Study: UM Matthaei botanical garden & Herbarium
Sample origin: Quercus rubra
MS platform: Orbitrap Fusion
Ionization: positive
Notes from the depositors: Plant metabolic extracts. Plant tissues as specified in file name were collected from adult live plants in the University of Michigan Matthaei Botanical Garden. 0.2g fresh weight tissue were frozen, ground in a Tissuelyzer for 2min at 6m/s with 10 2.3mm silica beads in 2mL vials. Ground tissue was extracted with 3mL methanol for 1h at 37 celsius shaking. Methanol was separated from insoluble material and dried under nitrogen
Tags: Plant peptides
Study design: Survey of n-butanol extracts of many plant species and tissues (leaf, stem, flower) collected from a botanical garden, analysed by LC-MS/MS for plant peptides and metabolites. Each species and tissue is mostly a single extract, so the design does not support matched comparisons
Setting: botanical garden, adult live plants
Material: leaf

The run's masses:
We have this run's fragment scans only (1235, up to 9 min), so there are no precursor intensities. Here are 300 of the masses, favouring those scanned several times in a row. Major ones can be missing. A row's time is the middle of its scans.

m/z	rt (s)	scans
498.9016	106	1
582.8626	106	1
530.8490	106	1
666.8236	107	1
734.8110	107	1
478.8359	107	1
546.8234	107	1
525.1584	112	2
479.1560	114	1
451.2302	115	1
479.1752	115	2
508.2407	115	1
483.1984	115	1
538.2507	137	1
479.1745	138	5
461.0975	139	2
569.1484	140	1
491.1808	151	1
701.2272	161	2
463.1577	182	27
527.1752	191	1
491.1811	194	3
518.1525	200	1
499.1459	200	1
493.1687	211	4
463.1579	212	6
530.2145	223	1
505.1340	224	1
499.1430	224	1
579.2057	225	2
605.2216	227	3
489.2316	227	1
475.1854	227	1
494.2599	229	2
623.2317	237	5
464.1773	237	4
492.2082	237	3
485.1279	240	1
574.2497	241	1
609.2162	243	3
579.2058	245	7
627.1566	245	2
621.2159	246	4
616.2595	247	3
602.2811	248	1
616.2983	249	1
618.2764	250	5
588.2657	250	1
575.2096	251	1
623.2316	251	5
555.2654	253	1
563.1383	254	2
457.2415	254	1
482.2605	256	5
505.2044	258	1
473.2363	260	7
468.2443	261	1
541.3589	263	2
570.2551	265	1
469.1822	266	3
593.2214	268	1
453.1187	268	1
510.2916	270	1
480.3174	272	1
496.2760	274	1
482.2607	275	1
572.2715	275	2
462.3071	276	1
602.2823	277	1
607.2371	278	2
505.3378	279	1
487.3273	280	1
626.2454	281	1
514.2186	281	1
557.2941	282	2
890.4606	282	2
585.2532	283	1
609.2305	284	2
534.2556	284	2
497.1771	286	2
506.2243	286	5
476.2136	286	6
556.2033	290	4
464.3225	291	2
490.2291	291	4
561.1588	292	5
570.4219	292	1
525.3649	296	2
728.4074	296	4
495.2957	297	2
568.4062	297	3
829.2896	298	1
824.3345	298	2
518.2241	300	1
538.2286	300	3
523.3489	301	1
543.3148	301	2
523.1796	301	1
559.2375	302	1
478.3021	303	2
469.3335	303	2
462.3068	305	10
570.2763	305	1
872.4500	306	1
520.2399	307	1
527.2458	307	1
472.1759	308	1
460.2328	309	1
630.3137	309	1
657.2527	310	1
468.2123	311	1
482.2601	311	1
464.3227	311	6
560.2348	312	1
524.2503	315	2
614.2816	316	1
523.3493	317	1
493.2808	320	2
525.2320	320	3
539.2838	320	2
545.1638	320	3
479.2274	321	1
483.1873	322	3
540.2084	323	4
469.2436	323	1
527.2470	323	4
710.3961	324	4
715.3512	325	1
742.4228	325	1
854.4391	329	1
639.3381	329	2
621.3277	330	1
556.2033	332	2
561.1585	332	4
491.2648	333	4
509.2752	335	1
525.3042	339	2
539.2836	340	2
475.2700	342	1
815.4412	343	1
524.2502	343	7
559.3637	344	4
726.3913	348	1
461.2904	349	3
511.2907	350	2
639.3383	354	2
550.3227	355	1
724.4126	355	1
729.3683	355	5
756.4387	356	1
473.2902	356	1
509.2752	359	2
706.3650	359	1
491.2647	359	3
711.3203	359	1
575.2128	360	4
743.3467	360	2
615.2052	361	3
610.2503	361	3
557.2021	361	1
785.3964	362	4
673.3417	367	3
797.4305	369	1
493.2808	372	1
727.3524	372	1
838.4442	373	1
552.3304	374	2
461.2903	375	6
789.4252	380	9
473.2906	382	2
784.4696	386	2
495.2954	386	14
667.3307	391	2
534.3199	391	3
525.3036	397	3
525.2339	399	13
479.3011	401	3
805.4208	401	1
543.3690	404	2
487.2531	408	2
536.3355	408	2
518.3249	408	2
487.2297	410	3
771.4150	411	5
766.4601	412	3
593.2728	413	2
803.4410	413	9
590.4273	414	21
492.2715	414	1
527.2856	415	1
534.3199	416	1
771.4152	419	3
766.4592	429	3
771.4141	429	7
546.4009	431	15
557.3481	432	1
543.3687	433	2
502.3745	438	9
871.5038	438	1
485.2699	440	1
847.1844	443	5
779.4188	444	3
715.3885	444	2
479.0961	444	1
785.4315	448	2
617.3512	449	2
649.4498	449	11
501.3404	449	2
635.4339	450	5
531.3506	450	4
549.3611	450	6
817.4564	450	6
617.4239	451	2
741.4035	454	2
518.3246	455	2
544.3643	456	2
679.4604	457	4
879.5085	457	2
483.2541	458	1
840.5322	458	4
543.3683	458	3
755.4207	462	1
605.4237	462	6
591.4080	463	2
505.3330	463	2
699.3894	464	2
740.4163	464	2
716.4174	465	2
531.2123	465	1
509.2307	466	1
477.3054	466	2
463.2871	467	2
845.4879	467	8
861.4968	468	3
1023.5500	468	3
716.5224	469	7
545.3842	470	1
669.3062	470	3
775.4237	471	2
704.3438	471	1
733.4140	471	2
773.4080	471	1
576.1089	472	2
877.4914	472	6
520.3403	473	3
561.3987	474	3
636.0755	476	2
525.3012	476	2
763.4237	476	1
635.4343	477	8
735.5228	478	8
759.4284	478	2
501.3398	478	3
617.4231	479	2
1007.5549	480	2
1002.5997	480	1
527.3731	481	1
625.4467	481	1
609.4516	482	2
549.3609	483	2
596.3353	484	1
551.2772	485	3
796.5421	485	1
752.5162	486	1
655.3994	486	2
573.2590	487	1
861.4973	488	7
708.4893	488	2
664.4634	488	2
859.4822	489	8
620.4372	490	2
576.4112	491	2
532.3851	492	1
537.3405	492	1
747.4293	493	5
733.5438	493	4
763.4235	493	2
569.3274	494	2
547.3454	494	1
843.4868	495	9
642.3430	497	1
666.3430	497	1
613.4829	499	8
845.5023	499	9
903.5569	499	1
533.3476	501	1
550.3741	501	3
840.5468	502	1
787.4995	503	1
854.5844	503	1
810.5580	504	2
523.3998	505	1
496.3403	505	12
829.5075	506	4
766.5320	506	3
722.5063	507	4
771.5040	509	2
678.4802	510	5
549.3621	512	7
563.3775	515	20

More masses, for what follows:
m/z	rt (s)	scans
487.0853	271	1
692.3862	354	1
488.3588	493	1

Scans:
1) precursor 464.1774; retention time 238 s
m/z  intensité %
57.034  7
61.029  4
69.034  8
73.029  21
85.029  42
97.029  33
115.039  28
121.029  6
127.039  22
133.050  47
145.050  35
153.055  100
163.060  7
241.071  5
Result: [M+NH4]+ of Gaultherin (C19H26O12); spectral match. COC(=O)c1ccccc1OC1OC(COC2OCC(O)C(O)C2O)C(O)C(O)C1O Regioisomers cannot be ruled out by MS2. (Organooxygen compounds).
Fragment ions: m/z 57.034 C3H5O+ | m/z 61.029 C2H5O2+ | m/z 69.034 C4H5O+ | m/z 73.029 C3H5O2+ | m/z 85.029 C4H5O2+ | m/z 97.029 C5H5O2+ | m/z 115.039 C5H7O3+ | m/z 121.029 C7H5O2+ | m/z 127.039 C6H7O3+ | m/z 133.050 C5H9O4+ | m/z 145.050 C6H9O4+ | m/z 153.055 C8H9O3+ | m/z 163.060 C6H11O5+ | m/z 241.071 C11H13O6+

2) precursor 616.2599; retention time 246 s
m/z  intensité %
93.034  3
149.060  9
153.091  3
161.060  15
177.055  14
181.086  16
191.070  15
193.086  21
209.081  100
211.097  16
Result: [M+NH4]+ of C28H38O14; a weak lead is COc1cc(C=CCO)cc(OC)c1OC(CO)C(O)c1cc(OC)c(OC2OC(CO)C(O)C(O)C2O)c(OC)c1 or something close to it. Class: Lignan glycosides.
Structure candidates for C28H38O14 [M+NH4]+, most likely first: COc1cc(C=CCO)cc(OC)c1OC(CO)C(O)c1cc(OC)c(OC2OC(CO)C(O)C(O)C2O)c(OC)c1 (11%) | COc1cc(C(O)C(COC2OC(CO)C(O)C(O)C2O)Oc2c(OC)cc(C=CCO)cc2OC)cc(OC)c1O (9%) | COc1cc(C(O)C(CO)Oc2c(OC)cc(C=CCOC3OC(CO)C(O)C(O)C3O)cc2OC)cc(OC)c1O (4%) | COc1cc(C(O)C(COC2C(O)OC(CO)C(O)C2O)Oc2c(OC)cc(C=CCO)cc2OC)cc(OC)c1O (3%) | other (73%)
Fragment ions: m/z 149.060 C9H9O2+ | m/z 161.060 C10H9O2+ | m/z 177.055 C10H9O3+ | m/z 181.086 C10H13O3+ | m/z 191.070 C11H11O3+ | m/z 193.086 C11H13O3+ | m/z 209.081 C11H13O4+ | m/z 211.097 C11H15O4+

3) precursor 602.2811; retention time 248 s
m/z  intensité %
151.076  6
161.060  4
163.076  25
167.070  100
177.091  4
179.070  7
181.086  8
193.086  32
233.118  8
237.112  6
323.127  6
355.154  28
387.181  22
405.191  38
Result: [M+NH4]+ of C28H40O13; a weak lead is COc1cc(CC(CO)C(COC2OC(CO)C(O)C(O)C2O)Cc2cc(OC)c(O)c(OC)c2)cc(OC)c1O or something close to it. Class: Lignan glycosides.
Structure candidates for C28H40O13 [M+NH4]+, most likely first: COc1cc(CC(CO)C(COC2OC(CO)C(O)C(O)C2O)Cc2cc(OC)c(O)c(OC)c2)cc(OC)c1O (23%) | COCC(Cc1cc(OC)c(O)c(OC)c1)C(COC1OC(CO)C(O)C(O)C1O)Cc1cc(O)c(O)c(OC)c1 (4%) | COc1cc(CC(CO)C(CO)Cc2cc(OC)c(OC3OC(CO)C(O)C(O)C3O)c(OC)c2)cc(OC)c1O (3%) | other (70%)
Fragment ions: m/z 151.076 C9H11O2+ | m/z 161.060 C10H9O2+ | m/z 163.076 C10H11O2+ | m/z 167.070 C9H11O3+ | m/z 177.091 C11H13O2+ | m/z 179.070 C10H11O3+ | m/z 181.086 C10H13O3+ | m/z 193.086 C11H13O3+ | m/z 233.118 C14H17O3+ | m/z 237.112 C13H17O4+ | m/z 323.127 C20H19O4+ | m/z 405.191 C22H29O7+

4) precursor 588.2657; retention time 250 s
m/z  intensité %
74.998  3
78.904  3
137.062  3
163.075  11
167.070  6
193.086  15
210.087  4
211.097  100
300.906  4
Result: [M+NH4]+ of C27H38O13; a weak lead is COc1cc(C(O)C(CO)Oc2c(OC)cc(CCCO)cc2OC)ccc1OC1OC(CO)C(O)C(O)C1O or something close to it. Class: Lignan glycosides.
Fragment ions: m/z 163.075 C10H11O2+ | m/z 167.070 C9H11O3+ | m/z 193.086 C11H13O3+ | m/z 211.097 C11H15O4+

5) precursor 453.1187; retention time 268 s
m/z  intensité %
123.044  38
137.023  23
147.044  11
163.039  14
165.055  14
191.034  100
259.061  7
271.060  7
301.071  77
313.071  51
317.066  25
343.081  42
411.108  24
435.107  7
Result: Tentatively Cinchonain-Ib, O=C1CC(c2ccc(O)c(O)c2)c2c(cc(O)c3c2OC(c2ccc(O)c(O)c2)C(O)C3)O1 (C24H20O9, [M+H]+).
Structure candidates for C24H20O9 [M+H]+, most likely first: Cinchonain-Ib, O=C1CC(c2ccc(O)c(O)c2)c2c(cc(O)c3c2OC(c2ccc(O)c(O)c2)C(O)C3)O1 (67%) | cinchonain Id, O=C1CC(c2ccc(O)c(O)c2)c2c(O)cc3c(c2O1)CC(O)C(c1ccc(O)c(O)c1)O3 (5%) | O=C1CC(c2ccc(O)c(O)c2)c2c(cc3c(c2O)CC(O)C(c2ccc(O)c(O)c2)O3)O1 (4%) | other (24%)
Fragment ions: m/z 123.044 C7H7O2+ | m/z 137.023 C7H5O3+ | m/z 147.044 C9H7O2+ | m/z 163.039 C9H7O3+ | m/z 165.055 C9H9O3+ | m/z 191.034 C10H7O4+ | m/z 259.061 C14H11O5+ | m/z 271.060 C15H11O5+ | m/z 301.071 C16H13O6+ | m/z 313.071 C17H13O6+ | m/z 317.066 C16H13O7+ | m/z 343.081 C18H15O7+ | m/z 411.108 C22H19O8+ (C2H2O lost) | m/z 435.107 C24H19O8+ (H2O lost)

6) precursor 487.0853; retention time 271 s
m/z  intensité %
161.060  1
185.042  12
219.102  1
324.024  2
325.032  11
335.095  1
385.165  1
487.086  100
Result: [M+Na]+ of C21H20O12; a weak lead is Hyperoside, O=c1c(OC2OC(CO)C(O)C(O)C2O)c(-c2ccc(O)c(O)c2)oc2cc(O)cc(O)c12 or something close to it. Class: Flavonoids.
Fragment ions: m/z 161.060 C10H9O2+ | m/z 185.042 C6H10NaO5+ | m/z 219.102 C13H15O3+ | m/z 324.024 C15H9NaO7+• | m/z 325.032 C15H10NaO7+ | m/z 487.086 precursor

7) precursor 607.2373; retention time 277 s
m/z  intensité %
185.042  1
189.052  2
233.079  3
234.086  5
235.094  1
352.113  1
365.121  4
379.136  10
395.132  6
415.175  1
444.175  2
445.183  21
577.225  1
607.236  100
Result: [M+Na]+ of C28H40O13; a weak lead is COc1cc(CCCO)cc(OC)c1OC(CO)Cc1cc(OC)c(OC2OC(CO)C(O)C(O)C2O)c(OC)c1 or something close to it.
Fragment ions: m/z 185.042 C6H10NaO5+ | m/z 189.052 C9H10NaO3+ | m/z 233.079 C11H14NaO4+ | m/z 234.086 C11H15NaO4+• | m/z 235.094 C11H16NaO4+ | m/z 365.121 C16H22NaO8+ | m/z 379.136 C17H24NaO8+ | m/z 395.132 C17H24NaO9+ | m/z 445.183 C22H30NaO8+ | m/z 577.225 C27H38NaO12+ (CH2O lost) | m/z 607.236 precursor

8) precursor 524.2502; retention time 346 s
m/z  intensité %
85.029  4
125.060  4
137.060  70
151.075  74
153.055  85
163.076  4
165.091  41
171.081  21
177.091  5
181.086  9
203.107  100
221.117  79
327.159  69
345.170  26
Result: [M+NH4]+ of C26H34O10; a weak lead is COc1cc(C2OC(c3ccc(OC4OC(CO)C(O)C(O)C4O)c(OC)c3)C(C)C2C)ccc1O or something close to it. Class: Lignan glycosides.
Structure candidates for C26H34O10 [M+NH4]+, most likely first: COc1cc(C2OC(c3ccc(OC4OC(CO)C(O)C(O)C4O)c(OC)c3)C(C)C2C)ccc1O (34%) | other (66%)
Fragment ions: m/z 125.060 C7H9O2+ | m/z 137.060 C8H9O2+ | m/z 151.075 C9H11O2+ | m/z 153.055 C8H9O3+ | m/z 163.076 C10H11O2+ | m/z 165.091 C10H13O2+ | m/z 171.081 C12H11O+ | m/z 177.091 C11H13O2+ | m/z 181.086 C10H13O3+ | m/z 203.107 C13H15O2+ | m/z 221.117 C13H17O3+ | m/z 327.159 C20H23O4+ | m/z 345.170 C20H25O5+

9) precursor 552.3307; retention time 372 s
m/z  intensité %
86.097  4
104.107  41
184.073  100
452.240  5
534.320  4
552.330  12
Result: Tentatively the lipid LPC 18:2;O2 (C26H50NO9P, [M+H]+).
Fragment ions: m/z 104.107 C5H14NO+ | m/z 184.073 C5H15NO4P+ | m/z 452.240 C20H39NO8P+ | m/z 534.320 C26H49NO8P+ (H2O lost) | m/z 552.330 precursor

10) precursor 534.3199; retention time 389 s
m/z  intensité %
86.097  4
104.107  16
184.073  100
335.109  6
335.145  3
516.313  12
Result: Lipid PC 18:2 (C26H48NO8P, [M+H]+); chains and positions are not fixed.
Fragment ions: m/z 104.107 C5H14NO+ | m/z 184.073 C5H15NO4P+

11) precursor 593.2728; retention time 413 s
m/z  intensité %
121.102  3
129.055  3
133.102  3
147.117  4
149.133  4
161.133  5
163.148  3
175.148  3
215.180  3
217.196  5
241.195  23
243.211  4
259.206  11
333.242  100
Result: Likely the lipid LPI 18:4 (C27H45O12P, [M+H]+).
Fragment ions: m/z 147.117 C11H15+ | m/z 149.133 C11H17+ | m/z 161.133 C12H17+ | m/z 217.196 C16H25+ | m/z 241.195 C18H25+ | m/z 259.206 C18H27O+ | m/z 333.242 C21H33O3+

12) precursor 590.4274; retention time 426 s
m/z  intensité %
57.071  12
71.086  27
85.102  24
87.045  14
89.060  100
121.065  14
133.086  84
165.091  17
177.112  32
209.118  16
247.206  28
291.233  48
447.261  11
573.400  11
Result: [M+NH4]+ of C31H56O9; a weak lead is CCCCCCCCCc1ccc(OCCOCCOCCOCCOCCOCCOCCOCCO)cc1 or something close to it. Class: Phenol ethers.
Structure candidates for C31H56O9 [M+NH4]+, most likely first: CCCCCCCCCc1ccc(OCCOCCOCCOCCOCCOCCOCCOCCO)cc1 (42%) | CCCCCCC(C)(C)c1ccc(OCCOCCOCCOCCOCCOCCOCCOCCO)cc1 (7%) | CCC(C)CCC(CC)c1ccc(OCCOCCOCCOCCOCCOCCOCCOCCO)cc1 (3%) | other (48%)
Fragment ions: m/z 57.071 C4H9+ | m/z 71.086 C5H11+ | m/z 85.102 C6H13+ | m/z 87.045 C4H7O2+ | m/z 121.065 C8H9O+ | m/z 165.091 C10H13O2+ | m/z 209.118 C12H17O3+ | m/z 247.206 C17H27O+ | m/z 291.233 C19H31O2+ | m/z 447.261 C22H39O9+ | m/z 573.400 C31H57O9+ (NH3 lost)

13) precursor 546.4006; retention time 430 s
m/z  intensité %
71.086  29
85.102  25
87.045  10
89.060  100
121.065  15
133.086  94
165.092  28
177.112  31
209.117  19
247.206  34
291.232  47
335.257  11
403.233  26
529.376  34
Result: [M+NH4]+ of C29H52O8; a weak lead is CCCCCCCCCc1ccc(OCCOCCOCCOCCOCCOCCOCCO)cc1 or something close to it.
Structure candidates for C29H52O8 [M+NH4]+, most likely first: CCCCCCCCCc1ccc(OCCOCCOCCOCCOCCOCCOCCO)cc1 (22%) | CCCCCCC(C)(C)c1ccc(OCCOCCOCCOCCOCCOCCOCCO)cc1 (18%) | other (60%)
Fragment ions: m/z 71.086 C5H11+ | m/z 85.102 C6H13+ | m/z 87.045 C4H7O2+ | m/z 121.065 C8H9O+ | m/z 165.092 C10H13O2+ | m/z 209.117 C12H17O3+ | m/z 247.206 C17H27O+ | m/z 291.232 C19H31O2+ | m/z 403.233 C20H35O8+ | m/z 529.376 C29H53O8+ (NH3 lost)

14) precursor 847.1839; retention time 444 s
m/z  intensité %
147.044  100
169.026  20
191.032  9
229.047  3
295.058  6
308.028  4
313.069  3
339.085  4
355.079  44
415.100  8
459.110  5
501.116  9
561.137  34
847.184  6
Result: [M+Na]+ of C43H36O17; a weak lead is CC(=O)OC1C(COC(=O)C=Cc2ccc(O)cc2)OC(Oc2c(-c3ccc(O)cc3)oc3cc(O)cc(O)c3c2=O)C(OC(=O)C=Cc2ccc(O)cc2)C1OC(C)=O or something close to it. Class: Flavonoids.
Structure candidates for C43H36O17 [M+Na]+, most likely first: CC(=O)OC1C(COC(=O)C=Cc2ccc(O)cc2)OC(Oc2c(-c3ccc(O)cc3)oc3cc(O)cc(O)c3c2=O)C(OC(=O)C=Cc2ccc(O)cc2)C1OC(C)=O (31%) | CC(=O)OC1C(Oc2c(-c3ccc(O)cc3)oc3cc(O)cc(O)c3c2=O)OC(COC(=O)C=Cc2ccc(O)cc2)C(OC(=O)C=Cc2ccc(O)cc2)C1OC(C)=O (25%) | CC(=O)OCC1OC(Oc2c(-c3ccc(O)cc3)oc3cc(O)cc(O)c3c2=O)C(OC(=O)C=Cc2ccc(O)cc2)C(OC(C)=O)C1OC(=O)C=Cc1ccc(O)cc1 (10%) | other (34%)
Fragment ions: m/z 147.044 C9H7O2+ | m/z 169.026 C9H6NaO2+ | m/z 191.032 C8H8NaO4+ | m/z 295.058 C15H12NaO5+ | m/z 339.085 C17H16NaO6+ | m/z 355.079 C17H16NaO7+ | m/z 415.100 C19H20NaO9+ | m/z 501.116 C26H22NaO9+ | m/z 847.184 precursor

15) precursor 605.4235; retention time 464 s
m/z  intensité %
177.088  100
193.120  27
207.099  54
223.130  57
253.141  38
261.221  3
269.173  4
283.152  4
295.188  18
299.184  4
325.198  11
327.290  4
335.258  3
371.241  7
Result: Likely Polidocanol, CCCCCCCCCCCCOCCOCCOCCOCCOCCOCCOCCOCCOCCO or a close isomer (C30H62O10, [M+Na]+). This ion alone may not settle the call.
Fragment ions: m/z 269.173 C13H26NaO4+ | m/z 327.290 C20H39O3+ | m/z 371.241 C18H36NaO6+

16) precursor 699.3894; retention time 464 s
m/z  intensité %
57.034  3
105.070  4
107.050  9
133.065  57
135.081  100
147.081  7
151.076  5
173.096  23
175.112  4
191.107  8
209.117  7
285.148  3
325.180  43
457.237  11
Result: [M+H]+ of C43H54O8; a weak lead is CCCCOCC(O)COc1ccc(C(C)(C)c2ccc(OCC(O)COc3ccc(C(C)(C)c4ccc(OCC5CO5)cc4)cc3)cc2)cc1 or something close to it. Class: Benzene and substituted derivatives.
Structure candidates for C43H54O8 [M+H]+, most likely first: CCCCOCC(O)COc1ccc(C(C)(C)c2ccc(OCC(O)COc3ccc(C(C)(C)c4ccc(OCC5CO5)cc4)cc3)cc2)cc1 (40%) | CC(C)COCC(O)COc1ccc(C(C)(C)c2ccc(OCC(O)COc3ccc(C(C)(C)c4ccc(OCC5CO5)cc4)cc3)cc2)cc1 (12%) | other (48%)
Fragment ions: m/z 105.070 C8H9+ | m/z 107.050 C7H7O+ | m/z 133.065 C9H9O+ | m/z 135.081 C9H11O+ | m/z 147.081 C10H11O+ | m/z 151.076 C9H11O2+ | m/z 173.096 C12H13O+ | m/z 191.107 C12H15O2+ | m/z 209.117 C12H17O3+ | m/z 325.180 C21H25O3+ | m/z 457.237 C30H33O4+

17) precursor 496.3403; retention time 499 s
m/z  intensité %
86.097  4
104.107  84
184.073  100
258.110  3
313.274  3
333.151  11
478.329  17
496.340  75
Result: Level 3: LPC 16:0 | C24H50NO7P | [M+H]+.
Fragment ions: m/z 86.097 C5H12N+ | m/z 104.107 C5H14NO+ | m/z 184.073 C5H15NO4P+ | m/z 478.329 C24H49NO6P+ (H2O lost) | m/z 496.340 precursor

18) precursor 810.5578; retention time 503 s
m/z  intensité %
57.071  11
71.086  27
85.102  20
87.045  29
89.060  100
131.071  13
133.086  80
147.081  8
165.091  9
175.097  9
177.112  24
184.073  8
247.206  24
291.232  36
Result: [M+NH4]+ of C41H76O14; a weak lead is CCCCCCCCCc1ccc(OCCOCCOCCOCCOCCOCCOCCOCCOCCOCCOCCOCCOCCO)cc1 or something close to it.
Structure candidates for C41H76O14 [M+NH4]+, most likely first: CCCCCCCCCc1ccc(OCCOCCOCCOCCOCCOCCOCCOCCOCCOCCOCCOCCOCCO)cc1 (23%) | CCCCCCC(C)(C)c1ccc(OCCOCCOCCOCCOCCOCCOCCOCCOCCOCCOCCOCCOCCO)cc1 (5%) | CCC(C)CCC(CC)c1ccc(OCCOCCOCCOCCOCCOCCOCCOCCOCCOCCOCCOCCOCCO)cc1 (5%) | CCCCCC(C)(CC)c1ccc(OCCOCCOCCOCCOCCOCCOCCOCCOCCOCCOCCOCCOCCO)cc1 (3%) | other (64%)
Fragment ions: m/z 57.071 C4H9+ | m/z 71.086 C5H11+ | m/z 85.102 C6H13+ | m/z 87.045 C4H7O2+ | m/z 89.060 C4H9O2+ | m/z 131.071 C6H11O3+ | m/z 133.086 C6H13O3+ | m/z 147.081 C10H11O+ | m/z 165.091 C10H13O2+ | m/z 175.097 C8H15O4+ | m/z 177.112 C8H17O4+ | m/z 247.206 C17H27O+ | m/z 291.232 C19H31O2+

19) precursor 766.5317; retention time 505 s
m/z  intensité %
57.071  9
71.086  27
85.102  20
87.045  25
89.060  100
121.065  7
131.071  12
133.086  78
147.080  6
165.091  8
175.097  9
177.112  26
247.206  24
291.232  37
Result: [M+NH4]+ of C39H72O13; a weak lead is CCCCCCCCCc1ccc(OCCOCCOCCOCCOCCOCCOCCOCCOCCOCCOCCOCCO)cc1 or something close to it.
Structure candidates for C39H72O13 [M+NH4]+, most likely first: CCCCCCCCCc1ccc(OCCOCCOCCOCCOCCOCCOCCOCCOCCOCCOCCOCCO)cc1 (33%) | CCCCCCC(C)(C)c1ccc(OCCOCCOCCOCCOCCOCCOCCOCCOCCOCCOCCOCCO)cc1 (4%) | other (63%)
Fragment ions: m/z 57.071 C4H9+ | m/z 71.086 C5H11+ | m/z 85.102 C6H13+ | m/z 87.045 C4H7O2+ | m/z 89.060 C4H9O2+ | m/z 121.065 C8H9O+ | m/z 131.071 C6H11O3+ | m/z 133.086 C6H13O3+ | m/z 147.080 C10H11O+ | m/z 165.091 C10H13O2+ | m/z 175.097 C8H15O4+ | m/z 177.112 C8H17O4+ | m/z 247.206 C17H27O+ | m/z 291.232 C19H31O2+

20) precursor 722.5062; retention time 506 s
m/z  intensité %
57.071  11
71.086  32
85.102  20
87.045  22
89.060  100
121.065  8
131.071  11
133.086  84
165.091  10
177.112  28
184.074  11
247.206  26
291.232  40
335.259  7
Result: [M+NH4]+ of C37H68O12; a weak lead is CCCCCCCCCc1ccc(OCCOCCOCCOCCOCCOCCOCCOCCOCCOCCOCCO)cc1 or something close to it.
Structure candidates for C37H68O12 [M+NH4]+, most likely first: CCCCCCCCCc1ccc(OCCOCCOCCOCCOCCOCCOCCOCCOCCOCCOCCO)cc1 (37%) | CCCCCCC(C)(C)c1ccc(OCCOCCOCCOCCOCCOCCOCCOCCOCCOCCOCCO)cc1 (11%) | CCC(C)CCC(CC)c1ccc(OCCOCCOCCOCCOCCOCCOCCOCCOCCOCCOCCO)cc1 (6%) | other (46%)
Fragment ions: m/z 57.071 C4H9+ | m/z 71.086 C5H11+ | m/z 85.102 C6H13+ | m/z 87.045 C4H7O2+ | m/z 89.060 C4H9O2+ | m/z 121.065 C8H9O+ | m/z 131.071 C6H11O3+ | m/z 133.086 C6H13O3+ | m/z 165.091 C10H13O2+ | m/z 177.112 C8H17O4+ | m/z 247.206 C17H27O+ | m/z 291.232 C19H31O2+ | m/z 335.259 C21H35O3+

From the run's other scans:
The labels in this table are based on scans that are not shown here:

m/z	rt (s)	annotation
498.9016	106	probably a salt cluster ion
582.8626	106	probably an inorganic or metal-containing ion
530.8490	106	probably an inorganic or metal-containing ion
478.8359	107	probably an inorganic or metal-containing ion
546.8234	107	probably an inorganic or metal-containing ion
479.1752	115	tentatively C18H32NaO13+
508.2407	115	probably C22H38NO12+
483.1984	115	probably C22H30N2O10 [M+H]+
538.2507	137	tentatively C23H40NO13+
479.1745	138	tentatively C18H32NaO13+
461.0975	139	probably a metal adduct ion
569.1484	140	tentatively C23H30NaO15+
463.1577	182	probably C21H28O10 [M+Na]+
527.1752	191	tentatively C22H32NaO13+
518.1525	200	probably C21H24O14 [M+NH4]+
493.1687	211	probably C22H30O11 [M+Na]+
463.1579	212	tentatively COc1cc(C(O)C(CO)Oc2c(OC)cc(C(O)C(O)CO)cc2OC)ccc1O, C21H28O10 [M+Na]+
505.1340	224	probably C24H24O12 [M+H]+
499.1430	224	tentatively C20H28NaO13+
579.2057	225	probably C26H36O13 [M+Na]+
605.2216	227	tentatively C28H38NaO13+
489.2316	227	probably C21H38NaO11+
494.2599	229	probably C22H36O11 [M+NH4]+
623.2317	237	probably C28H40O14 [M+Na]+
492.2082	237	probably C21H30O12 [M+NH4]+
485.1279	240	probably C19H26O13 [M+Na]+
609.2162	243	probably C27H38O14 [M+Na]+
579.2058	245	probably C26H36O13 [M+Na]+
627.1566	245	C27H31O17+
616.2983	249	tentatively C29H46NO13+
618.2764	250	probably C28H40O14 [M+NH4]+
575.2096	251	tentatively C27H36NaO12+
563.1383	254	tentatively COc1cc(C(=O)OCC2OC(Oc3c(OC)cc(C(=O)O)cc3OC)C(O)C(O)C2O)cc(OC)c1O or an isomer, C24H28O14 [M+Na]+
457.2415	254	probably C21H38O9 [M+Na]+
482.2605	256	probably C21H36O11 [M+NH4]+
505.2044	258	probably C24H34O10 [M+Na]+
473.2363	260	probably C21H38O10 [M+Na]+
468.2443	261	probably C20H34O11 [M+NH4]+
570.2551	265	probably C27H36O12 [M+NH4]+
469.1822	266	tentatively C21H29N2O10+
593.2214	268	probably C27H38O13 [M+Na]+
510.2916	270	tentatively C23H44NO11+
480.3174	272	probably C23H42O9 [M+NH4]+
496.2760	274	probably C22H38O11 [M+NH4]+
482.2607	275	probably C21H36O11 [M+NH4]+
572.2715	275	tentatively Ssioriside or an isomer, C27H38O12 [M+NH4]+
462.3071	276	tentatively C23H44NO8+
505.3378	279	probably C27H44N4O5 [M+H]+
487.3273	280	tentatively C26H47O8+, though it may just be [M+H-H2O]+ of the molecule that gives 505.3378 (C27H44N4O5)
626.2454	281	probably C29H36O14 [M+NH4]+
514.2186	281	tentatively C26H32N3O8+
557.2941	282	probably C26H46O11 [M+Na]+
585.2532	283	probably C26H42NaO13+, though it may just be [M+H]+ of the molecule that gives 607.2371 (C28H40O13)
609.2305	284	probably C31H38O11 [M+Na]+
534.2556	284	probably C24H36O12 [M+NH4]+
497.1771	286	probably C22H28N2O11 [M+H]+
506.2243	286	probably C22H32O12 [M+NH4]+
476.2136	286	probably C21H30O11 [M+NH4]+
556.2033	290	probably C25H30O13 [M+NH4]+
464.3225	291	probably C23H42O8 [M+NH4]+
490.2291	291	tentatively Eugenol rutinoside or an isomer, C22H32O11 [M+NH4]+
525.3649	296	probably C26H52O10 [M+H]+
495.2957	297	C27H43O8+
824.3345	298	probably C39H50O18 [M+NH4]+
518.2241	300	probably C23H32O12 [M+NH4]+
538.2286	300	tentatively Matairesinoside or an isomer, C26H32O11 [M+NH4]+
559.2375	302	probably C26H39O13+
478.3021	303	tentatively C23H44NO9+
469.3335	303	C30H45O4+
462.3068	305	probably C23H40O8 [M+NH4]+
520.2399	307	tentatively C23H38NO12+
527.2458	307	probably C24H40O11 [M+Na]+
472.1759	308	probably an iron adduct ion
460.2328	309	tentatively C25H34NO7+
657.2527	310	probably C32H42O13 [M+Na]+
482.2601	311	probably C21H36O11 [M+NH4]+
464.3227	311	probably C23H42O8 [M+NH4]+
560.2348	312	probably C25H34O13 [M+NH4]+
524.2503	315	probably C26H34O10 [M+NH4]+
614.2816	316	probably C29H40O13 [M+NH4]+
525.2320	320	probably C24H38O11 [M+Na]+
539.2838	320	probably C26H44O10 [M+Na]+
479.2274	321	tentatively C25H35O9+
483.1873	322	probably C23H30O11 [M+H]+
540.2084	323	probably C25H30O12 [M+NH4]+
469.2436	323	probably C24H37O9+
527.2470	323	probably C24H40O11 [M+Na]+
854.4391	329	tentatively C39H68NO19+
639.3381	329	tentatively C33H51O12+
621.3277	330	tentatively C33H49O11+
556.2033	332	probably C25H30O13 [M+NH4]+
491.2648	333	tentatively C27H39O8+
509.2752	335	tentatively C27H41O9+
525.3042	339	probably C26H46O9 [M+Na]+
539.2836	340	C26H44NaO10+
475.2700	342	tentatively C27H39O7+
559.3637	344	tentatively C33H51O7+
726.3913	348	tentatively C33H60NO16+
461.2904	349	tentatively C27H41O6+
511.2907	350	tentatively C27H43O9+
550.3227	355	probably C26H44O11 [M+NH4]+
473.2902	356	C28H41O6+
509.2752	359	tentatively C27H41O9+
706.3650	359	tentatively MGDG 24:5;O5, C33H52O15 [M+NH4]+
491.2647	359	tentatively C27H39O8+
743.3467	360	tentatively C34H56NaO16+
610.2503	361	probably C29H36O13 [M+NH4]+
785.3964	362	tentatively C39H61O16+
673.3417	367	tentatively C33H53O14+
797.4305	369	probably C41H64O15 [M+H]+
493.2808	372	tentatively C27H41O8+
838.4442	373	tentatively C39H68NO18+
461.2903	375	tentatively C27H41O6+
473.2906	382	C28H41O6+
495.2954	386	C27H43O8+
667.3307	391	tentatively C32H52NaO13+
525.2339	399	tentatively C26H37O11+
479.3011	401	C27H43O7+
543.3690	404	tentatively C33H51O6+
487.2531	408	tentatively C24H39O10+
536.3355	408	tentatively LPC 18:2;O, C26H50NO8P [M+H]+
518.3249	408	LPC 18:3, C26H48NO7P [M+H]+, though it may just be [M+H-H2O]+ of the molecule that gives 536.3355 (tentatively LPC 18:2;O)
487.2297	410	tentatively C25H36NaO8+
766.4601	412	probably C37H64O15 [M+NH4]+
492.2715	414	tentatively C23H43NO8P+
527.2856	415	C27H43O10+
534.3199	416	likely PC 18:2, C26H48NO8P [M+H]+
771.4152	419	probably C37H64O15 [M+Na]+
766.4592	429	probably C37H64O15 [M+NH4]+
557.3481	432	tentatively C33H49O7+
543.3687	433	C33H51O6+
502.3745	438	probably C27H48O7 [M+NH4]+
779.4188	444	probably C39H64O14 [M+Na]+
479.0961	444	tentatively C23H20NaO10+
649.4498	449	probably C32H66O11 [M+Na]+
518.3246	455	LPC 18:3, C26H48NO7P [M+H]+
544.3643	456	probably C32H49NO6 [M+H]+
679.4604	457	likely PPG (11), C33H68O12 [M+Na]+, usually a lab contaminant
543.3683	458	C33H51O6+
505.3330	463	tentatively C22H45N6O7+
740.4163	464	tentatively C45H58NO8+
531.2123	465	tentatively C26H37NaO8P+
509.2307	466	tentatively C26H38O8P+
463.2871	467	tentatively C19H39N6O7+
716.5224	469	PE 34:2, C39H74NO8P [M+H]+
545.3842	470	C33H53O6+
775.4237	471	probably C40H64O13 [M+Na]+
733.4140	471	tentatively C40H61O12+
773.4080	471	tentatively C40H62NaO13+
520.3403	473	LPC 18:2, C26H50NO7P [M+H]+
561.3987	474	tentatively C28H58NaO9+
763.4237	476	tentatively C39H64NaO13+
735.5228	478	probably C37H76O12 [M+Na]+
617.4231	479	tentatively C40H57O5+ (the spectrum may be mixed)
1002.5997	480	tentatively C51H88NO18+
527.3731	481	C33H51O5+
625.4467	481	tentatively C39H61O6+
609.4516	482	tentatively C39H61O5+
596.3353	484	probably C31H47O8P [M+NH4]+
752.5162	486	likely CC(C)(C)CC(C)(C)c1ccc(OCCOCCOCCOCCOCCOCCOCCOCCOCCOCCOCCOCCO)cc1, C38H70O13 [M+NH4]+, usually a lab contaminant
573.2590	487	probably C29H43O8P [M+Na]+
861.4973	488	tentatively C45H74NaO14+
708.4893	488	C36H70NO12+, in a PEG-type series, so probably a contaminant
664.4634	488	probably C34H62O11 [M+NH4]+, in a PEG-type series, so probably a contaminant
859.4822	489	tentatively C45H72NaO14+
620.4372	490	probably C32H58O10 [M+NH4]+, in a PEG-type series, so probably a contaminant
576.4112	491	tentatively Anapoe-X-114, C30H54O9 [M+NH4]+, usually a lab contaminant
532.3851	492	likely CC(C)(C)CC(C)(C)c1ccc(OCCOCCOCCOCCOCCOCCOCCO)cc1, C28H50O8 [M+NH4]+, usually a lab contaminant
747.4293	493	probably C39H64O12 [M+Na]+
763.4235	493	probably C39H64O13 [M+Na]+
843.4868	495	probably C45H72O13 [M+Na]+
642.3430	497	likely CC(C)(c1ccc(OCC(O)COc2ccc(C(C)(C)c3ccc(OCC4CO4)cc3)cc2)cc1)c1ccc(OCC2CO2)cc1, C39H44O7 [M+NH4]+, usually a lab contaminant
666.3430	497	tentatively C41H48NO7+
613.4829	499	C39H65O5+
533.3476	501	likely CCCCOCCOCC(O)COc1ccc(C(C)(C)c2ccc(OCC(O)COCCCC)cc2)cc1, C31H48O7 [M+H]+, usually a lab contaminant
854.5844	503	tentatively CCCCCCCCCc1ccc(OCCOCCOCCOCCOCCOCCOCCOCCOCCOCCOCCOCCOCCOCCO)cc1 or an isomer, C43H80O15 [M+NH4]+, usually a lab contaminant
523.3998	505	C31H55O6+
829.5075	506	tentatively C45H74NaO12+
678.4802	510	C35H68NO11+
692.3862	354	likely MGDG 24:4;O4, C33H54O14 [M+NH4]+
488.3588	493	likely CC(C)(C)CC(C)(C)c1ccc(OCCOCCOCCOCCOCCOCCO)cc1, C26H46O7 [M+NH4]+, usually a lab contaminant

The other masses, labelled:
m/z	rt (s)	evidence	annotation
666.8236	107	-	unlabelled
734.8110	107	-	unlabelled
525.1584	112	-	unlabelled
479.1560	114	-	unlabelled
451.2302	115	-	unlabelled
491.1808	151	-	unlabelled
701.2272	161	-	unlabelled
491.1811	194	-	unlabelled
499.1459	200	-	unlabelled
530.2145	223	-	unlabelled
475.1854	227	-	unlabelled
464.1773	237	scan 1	putatively Gaultherin or an isomer, C19H26O12 [M+NH4]+
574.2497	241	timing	probably [M+NH4]+ of the molecule that gives 579.2058 (C26H36O13)
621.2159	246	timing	probably [M+Na]+ of the molecule that gives 616.2595 (C28H38O14)
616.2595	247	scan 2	tentatively COc1cc(C=CCO)cc(OC)c1OC(CO)C(O)c1cc(OC)c(OC2OC(CO)C(O)C(O)C2O)c(OC)c1 or an isomer, C28H38O14 [M+NH4]+
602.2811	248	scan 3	tentatively COc1cc(CC(CO)C(COC2OC(CO)C(O)C(O)C2O)Cc2cc(OC)c(O)c(OC)c2)cc(OC)c1O or an isomer, C28H40O13 [M+NH4]+
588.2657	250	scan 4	tentatively COc1cc(C(O)C(CO)Oc2c(OC)cc(CCCO)cc2OC)ccc1OC1OC(CO)C(O)C(O)C1O or an isomer, C27H38O13 [M+NH4]+
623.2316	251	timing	probably [M+Na]+ of the molecule that gives 618.2764 (C28H40O14)
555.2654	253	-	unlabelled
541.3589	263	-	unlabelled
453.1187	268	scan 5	tentatively Cinchonain-Ib, C24H20O9 [M+H]+
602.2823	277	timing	probably [M+NH4]+ of the molecule that gives 607.2371 (C28H40O13)
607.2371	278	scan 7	tentatively COc1cc(CCCO)cc(OC)c1OC(CO)Cc1cc(OC)c(OC2OC(CO)C(O)C(O)C2O)c(OC)c1 or an isomer, C28H40O13 [M+Na]+
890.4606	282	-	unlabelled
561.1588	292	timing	probably [M+Na]+ of the molecule that gives 556.2033 (C25H30O13)
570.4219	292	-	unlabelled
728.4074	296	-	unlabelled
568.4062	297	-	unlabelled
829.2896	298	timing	probably [M+Na]+ of the molecule that gives 824.3345 (C39H50O18)
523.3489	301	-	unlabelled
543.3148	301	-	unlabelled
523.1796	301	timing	probably [M+Na]+ of the molecule that gives 518.2241 (C23H32O12)
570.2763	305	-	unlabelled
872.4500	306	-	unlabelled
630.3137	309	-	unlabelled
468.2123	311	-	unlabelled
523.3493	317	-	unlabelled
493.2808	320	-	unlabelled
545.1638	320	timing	probably [M+Na]+ of the molecule that gives 540.2084 (C25H30O12)
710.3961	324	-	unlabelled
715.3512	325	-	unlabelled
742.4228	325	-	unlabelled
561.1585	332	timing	probably [M+Na]+ of the molecule that gives 556.2033 (C25H30O13)
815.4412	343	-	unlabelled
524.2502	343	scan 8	tentatively COc1cc(C2OC(c3ccc(OC4OC(CO)C(O)C(O)C4O)c(OC)c3)C(C)C2C)ccc1O or an isomer, C26H34O10 [M+NH4]+
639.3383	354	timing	probably [M+H-2H2O]+ of the molecule that gives 692.3862 (likely MGDG 24:4;O4)
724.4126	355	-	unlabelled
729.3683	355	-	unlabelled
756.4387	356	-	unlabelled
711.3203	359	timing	probably [M+Na]+ of the molecule that gives 706.3650 (tentatively MGDG 24:5;O5)
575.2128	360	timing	probably [M+H-H2O]+ of the molecule that gives 610.2503 (C29H36O13)
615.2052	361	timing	probably [M+Na]+ of the molecule that gives 610.2503 (C29H36O13)
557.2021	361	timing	probably [M+H-2H2O]+ of the molecule that gives 610.2503 (C29H36O13)
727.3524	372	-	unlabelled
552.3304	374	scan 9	tentatively LPC 18:2;O2, C26H50NO9P [M+H]+
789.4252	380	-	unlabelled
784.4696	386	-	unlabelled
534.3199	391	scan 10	PC 18:2, C26H48NO8P [M+H]+
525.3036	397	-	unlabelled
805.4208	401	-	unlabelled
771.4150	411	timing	probably [M+Na]+ of the molecule that gives 766.4601 (C37H64O15)
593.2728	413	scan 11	likely LPI 18:4, C27H45O12P [M+H]+
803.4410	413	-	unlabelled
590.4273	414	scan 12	tentatively CCCCCCCCCc1ccc(OCCOCCOCCOCCOCCOCCOCCOCCO)cc1 or an isomer, C31H56O9 [M+NH4]+, usually a lab contaminant
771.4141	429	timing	probably [M+Na]+ of the molecule that gives 766.4592 (C37H64O15)
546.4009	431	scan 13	tentatively CCCCCCCCCc1ccc(OCCOCCOCCOCCOCCOCCOCCO)cc1 or an isomer, C29H52O8 [M+NH4]+, usually a lab contaminant
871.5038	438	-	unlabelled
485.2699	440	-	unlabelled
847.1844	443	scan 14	tentatively CC(=O)OC1C(COC(=O)C=Cc2ccc(O)cc2)OC(Oc2c(-c3ccc(O)cc3)oc3cc(O)cc(O)c3c2=O)C(OC(=O)C=Cc2ccc(O)cc2)C1OC(C)=O or an isomer, C43H36O17 [M+Na]+
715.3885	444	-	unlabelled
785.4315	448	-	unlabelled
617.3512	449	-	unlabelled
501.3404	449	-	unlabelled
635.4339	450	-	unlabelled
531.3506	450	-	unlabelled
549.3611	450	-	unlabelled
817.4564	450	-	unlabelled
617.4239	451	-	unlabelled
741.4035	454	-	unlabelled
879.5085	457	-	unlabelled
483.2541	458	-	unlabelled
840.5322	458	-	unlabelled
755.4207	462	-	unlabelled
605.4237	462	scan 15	likely Polidocanol or an isomer, C30H62O10 [M+Na]+, usually a lab contaminant
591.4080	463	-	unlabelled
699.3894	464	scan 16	tentatively CCCCOCC(O)COc1ccc(C(C)(C)c2ccc(OCC(O)COc3ccc(C(C)(C)c4ccc(OCC5CO5)cc4)cc3)cc2)cc1 or an isomer, C43H54O8 [M+H]+
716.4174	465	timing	probably [M+NH4]+ of the molecule that gives 699.3894 (C43H54O8)
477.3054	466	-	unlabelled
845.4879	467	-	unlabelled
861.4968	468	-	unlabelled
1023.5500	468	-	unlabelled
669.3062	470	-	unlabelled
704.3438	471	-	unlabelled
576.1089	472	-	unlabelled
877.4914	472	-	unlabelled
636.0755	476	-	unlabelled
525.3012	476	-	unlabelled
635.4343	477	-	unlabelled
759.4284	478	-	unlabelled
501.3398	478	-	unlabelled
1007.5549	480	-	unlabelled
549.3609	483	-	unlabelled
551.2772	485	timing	probably [M+H]+ of the molecule that gives 573.2590 (C29H43O8P)
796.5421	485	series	probably a PEG-type polymer or detergent, one of a series with steps of C2H4O
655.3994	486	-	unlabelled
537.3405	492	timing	probably [M+Na]+ of the molecule that gives 532.3851 (C28H50O8), usually a lab contaminant
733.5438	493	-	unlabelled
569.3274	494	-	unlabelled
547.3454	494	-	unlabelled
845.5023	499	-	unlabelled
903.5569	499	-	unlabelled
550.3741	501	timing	probably [M+NH4]+ of the molecule that gives 533.3476 (C31H48O7), usually a lab contaminant
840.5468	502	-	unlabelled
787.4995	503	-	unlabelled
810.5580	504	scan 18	tentatively CCCCCCCCCc1ccc(OCCOCCOCCOCCOCCOCCOCCOCCOCCOCCOCCOCCOCCO)cc1 or an isomer, C41H76O14 [M+NH4]+, usually a lab contaminant
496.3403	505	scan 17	LPC 16:0, C24H50NO7P [M+H]+
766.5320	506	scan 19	tentatively CCCCCCCCCc1ccc(OCCOCCOCCOCCOCCOCCOCCOCCOCCOCCOCCOCCO)cc1 or an isomer, C39H72O13 [M+NH4]+, usually a lab contaminant
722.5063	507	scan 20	tentatively CCCCCCCCCc1ccc(OCCOCCOCCOCCOCCOCCOCCOCCOCCOCCOCCO)cc1 or an isomer, C37H68O12 [M+NH4]+, usually a lab contaminant
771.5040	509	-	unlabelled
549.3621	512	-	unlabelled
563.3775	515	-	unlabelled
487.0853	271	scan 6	tentatively Hyperoside or an isomer, C21H20O12 [M+Na]+

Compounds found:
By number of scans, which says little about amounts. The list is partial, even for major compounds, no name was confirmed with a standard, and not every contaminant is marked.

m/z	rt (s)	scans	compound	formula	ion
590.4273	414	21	tentatively CCCCCCCCCc1ccc(OCCOCCOCCOCCOCCOCCOCCOCCO)cc1 or an isomer, usually a lab contaminant	C31H56O9	[M+NH4]+
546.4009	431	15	tentatively CCCCCCCCCc1ccc(OCCOCCOCCOCCOCCOCCOCCO)cc1 or an isomer, usually a lab contaminant	C29H52O8	[M+NH4]+
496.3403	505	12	LPC 16:0	C24H50NO7P	[M+H]+
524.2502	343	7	tentatively COc1cc(C2OC(c3ccc(OC4OC(CO)C(O)C(O)C4O)c(OC)c3)C(C)C2C)ccc1O or an isomer	C26H34O10	[M+NH4]+
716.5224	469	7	PE 34:2	C39H74NO8P	[M+H]+
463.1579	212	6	tentatively COc1cc(C(O)C(CO)Oc2c(OC)cc(C(O)C(O)CO)cc2OC)ccc1O	C21H28O10	[M+Na]+
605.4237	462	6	likely Polidocanol or an isomer, usually a lab contaminant	C30H62O10	[M+Na]+
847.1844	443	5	tentatively CC(=O)OC1C(COC(=O)C=Cc2ccc(O)cc2)OC(Oc2c(-c3ccc(O)cc3)oc3cc(O)cc(O)c3c2=O)C(OC(=O)C=Cc2ccc(O)cc2)C1OC(C)=O or an isomer	C43H36O17	[M+Na]+
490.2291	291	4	tentatively Eugenol rutinoside or an isomer	C22H32O11	[M+NH4]+
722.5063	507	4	tentatively CCCCCCCCCc1ccc(OCCOCCOCCOCCOCCOCCOCCOCCOCCOCCOCCO)cc1 or an isomer, usually a lab contaminant	C37H68O12	[M+NH4]+
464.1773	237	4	putatively Gaultherin or an isomer	C19H26O12	[M+NH4]+
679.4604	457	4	likely PPG (11), usually a lab contaminant	C33H68O12	[M+Na]+
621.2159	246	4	tentatively COc1cc(C=CCO)cc(OC)c1OC(CO)C(O)c1cc(OC)c(OC2OC(CO)C(O)C(O)C2O)c(OC)c1 or an isomer	C28H38O14	probably [M+Na]+
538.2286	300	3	tentatively Matairesinoside or an isomer	C26H32O11	[M+NH4]+
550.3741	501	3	likely CCCCOCCOCC(O)COc1ccc(C(C)(C)c2ccc(OCC(O)COCCCC)cc2)cc1, usually a lab contaminant	C31H48O7	probably [M+NH4]+
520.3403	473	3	LPC 18:2	C26H50NO7P	[M+H]+
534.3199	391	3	PC 18:2	C26H48NO8P	[M+H]+
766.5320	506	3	tentatively CCCCCCCCCc1ccc(OCCOCCOCCOCCOCCOCCOCCOCCOCCOCCOCCOCCO)cc1 or an isomer, usually a lab contaminant	C39H72O13	[M+NH4]+
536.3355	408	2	tentatively LPC 18:2;O	C26H50NO8P	[M+H]+
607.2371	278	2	tentatively COc1cc(CCCO)cc(OC)c1OC(CO)Cc1cc(OC)c(OC2OC(CO)C(O)C(O)C2O)c(OC)c1 or an isomer	C28H40O13	[M+Na]+
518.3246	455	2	LPC 18:3	C26H48NO7P	[M+H]+
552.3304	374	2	tentatively LPC 18:2;O2	C26H50NO9P	[M+H]+
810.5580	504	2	tentatively CCCCCCCCCc1ccc(OCCOCCOCCOCCOCCOCCOCCOCCOCCOCCOCCOCCOCCO)cc1 or an isomer, usually a lab contaminant	C41H76O14	[M+NH4]+
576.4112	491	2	tentatively Anapoe-X-114, usually a lab contaminant	C30H54O9	[M+NH4]+
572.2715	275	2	tentatively Ssioriside or an isomer	C27H38O12	[M+NH4]+
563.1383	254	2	tentatively COc1cc(C(=O)OCC2OC(Oc3c(OC)cc(C(=O)O)cc3OC)C(O)C(O)C2O)cc(OC)c1O or an isomer	C24H28O14	[M+Na]+
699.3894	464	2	tentatively CCCCOCC(O)COc1ccc(C(C)(C)c2ccc(OCC(O)COc3ccc(C(C)(C)c4ccc(OCC5CO5)cc4)cc3)cc2)cc1 or an isomer	C43H54O8	[M+H]+
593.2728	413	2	likely LPI 18:4	C27H45O12P	[M+H]+
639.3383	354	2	likely MGDG 24:4;O4	C33H54O14	probably [M+H-2H2O]+
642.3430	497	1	likely CC(C)(c1ccc(OCC(O)COc2ccc(C(C)(C)c3ccc(OCC4CO4)cc3)cc2)cc1)c1ccc(OCC2CO2)cc1, usually a lab contaminant	C39H44O7	[M+NH4]+
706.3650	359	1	tentatively MGDG 24:5;O5	C33H52O15	[M+NH4]+
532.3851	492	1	likely CC(C)(C)CC(C)(C)c1ccc(OCCOCCOCCOCCOCCOCCOCCO)cc1, usually a lab contaminant	C28H50O8	[M+NH4]+
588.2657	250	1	tentatively COc1cc(C(O)C(CO)Oc2c(OC)cc(CCCO)cc2OC)ccc1OC1OC(CO)C(O)C(O)C1O or an isomer	C27H38O13	[M+NH4]+
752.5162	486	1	likely CC(C)(C)CC(C)(C)c1ccc(OCCOCCOCCOCCOCCOCCOCCOCCOCCOCCOCCOCCO)cc1, usually a lab contaminant	C38H70O13	[M+NH4]+
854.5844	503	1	tentatively CCCCCCCCCc1ccc(OCCOCCOCCOCCOCCOCCOCCOCCOCCOCCOCCOCCOCCOCCO)cc1 or an isomer, usually a lab contaminant	C43H80O15	[M+NH4]+
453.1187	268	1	tentatively Cinchonain-Ib	C24H20O9	[M+H]+
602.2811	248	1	tentatively COc1cc(CC(CO)C(COC2OC(CO)C(O)C(O)C2O)Cc2cc(OC)c(O)c(OC)c2)cc(OC)c1O or an isomer	C28H40O13	[M+NH4]+
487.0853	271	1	tentatively Hyperoside or an isomer	C21H20O12	[M+Na]+
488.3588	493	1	likely CC(C)(C)CC(C)(C)c1ccc(OCCOCCOCCOCCOCCOCCO)cc1, usually a lab contaminant	C26H46O7	[M+NH4]+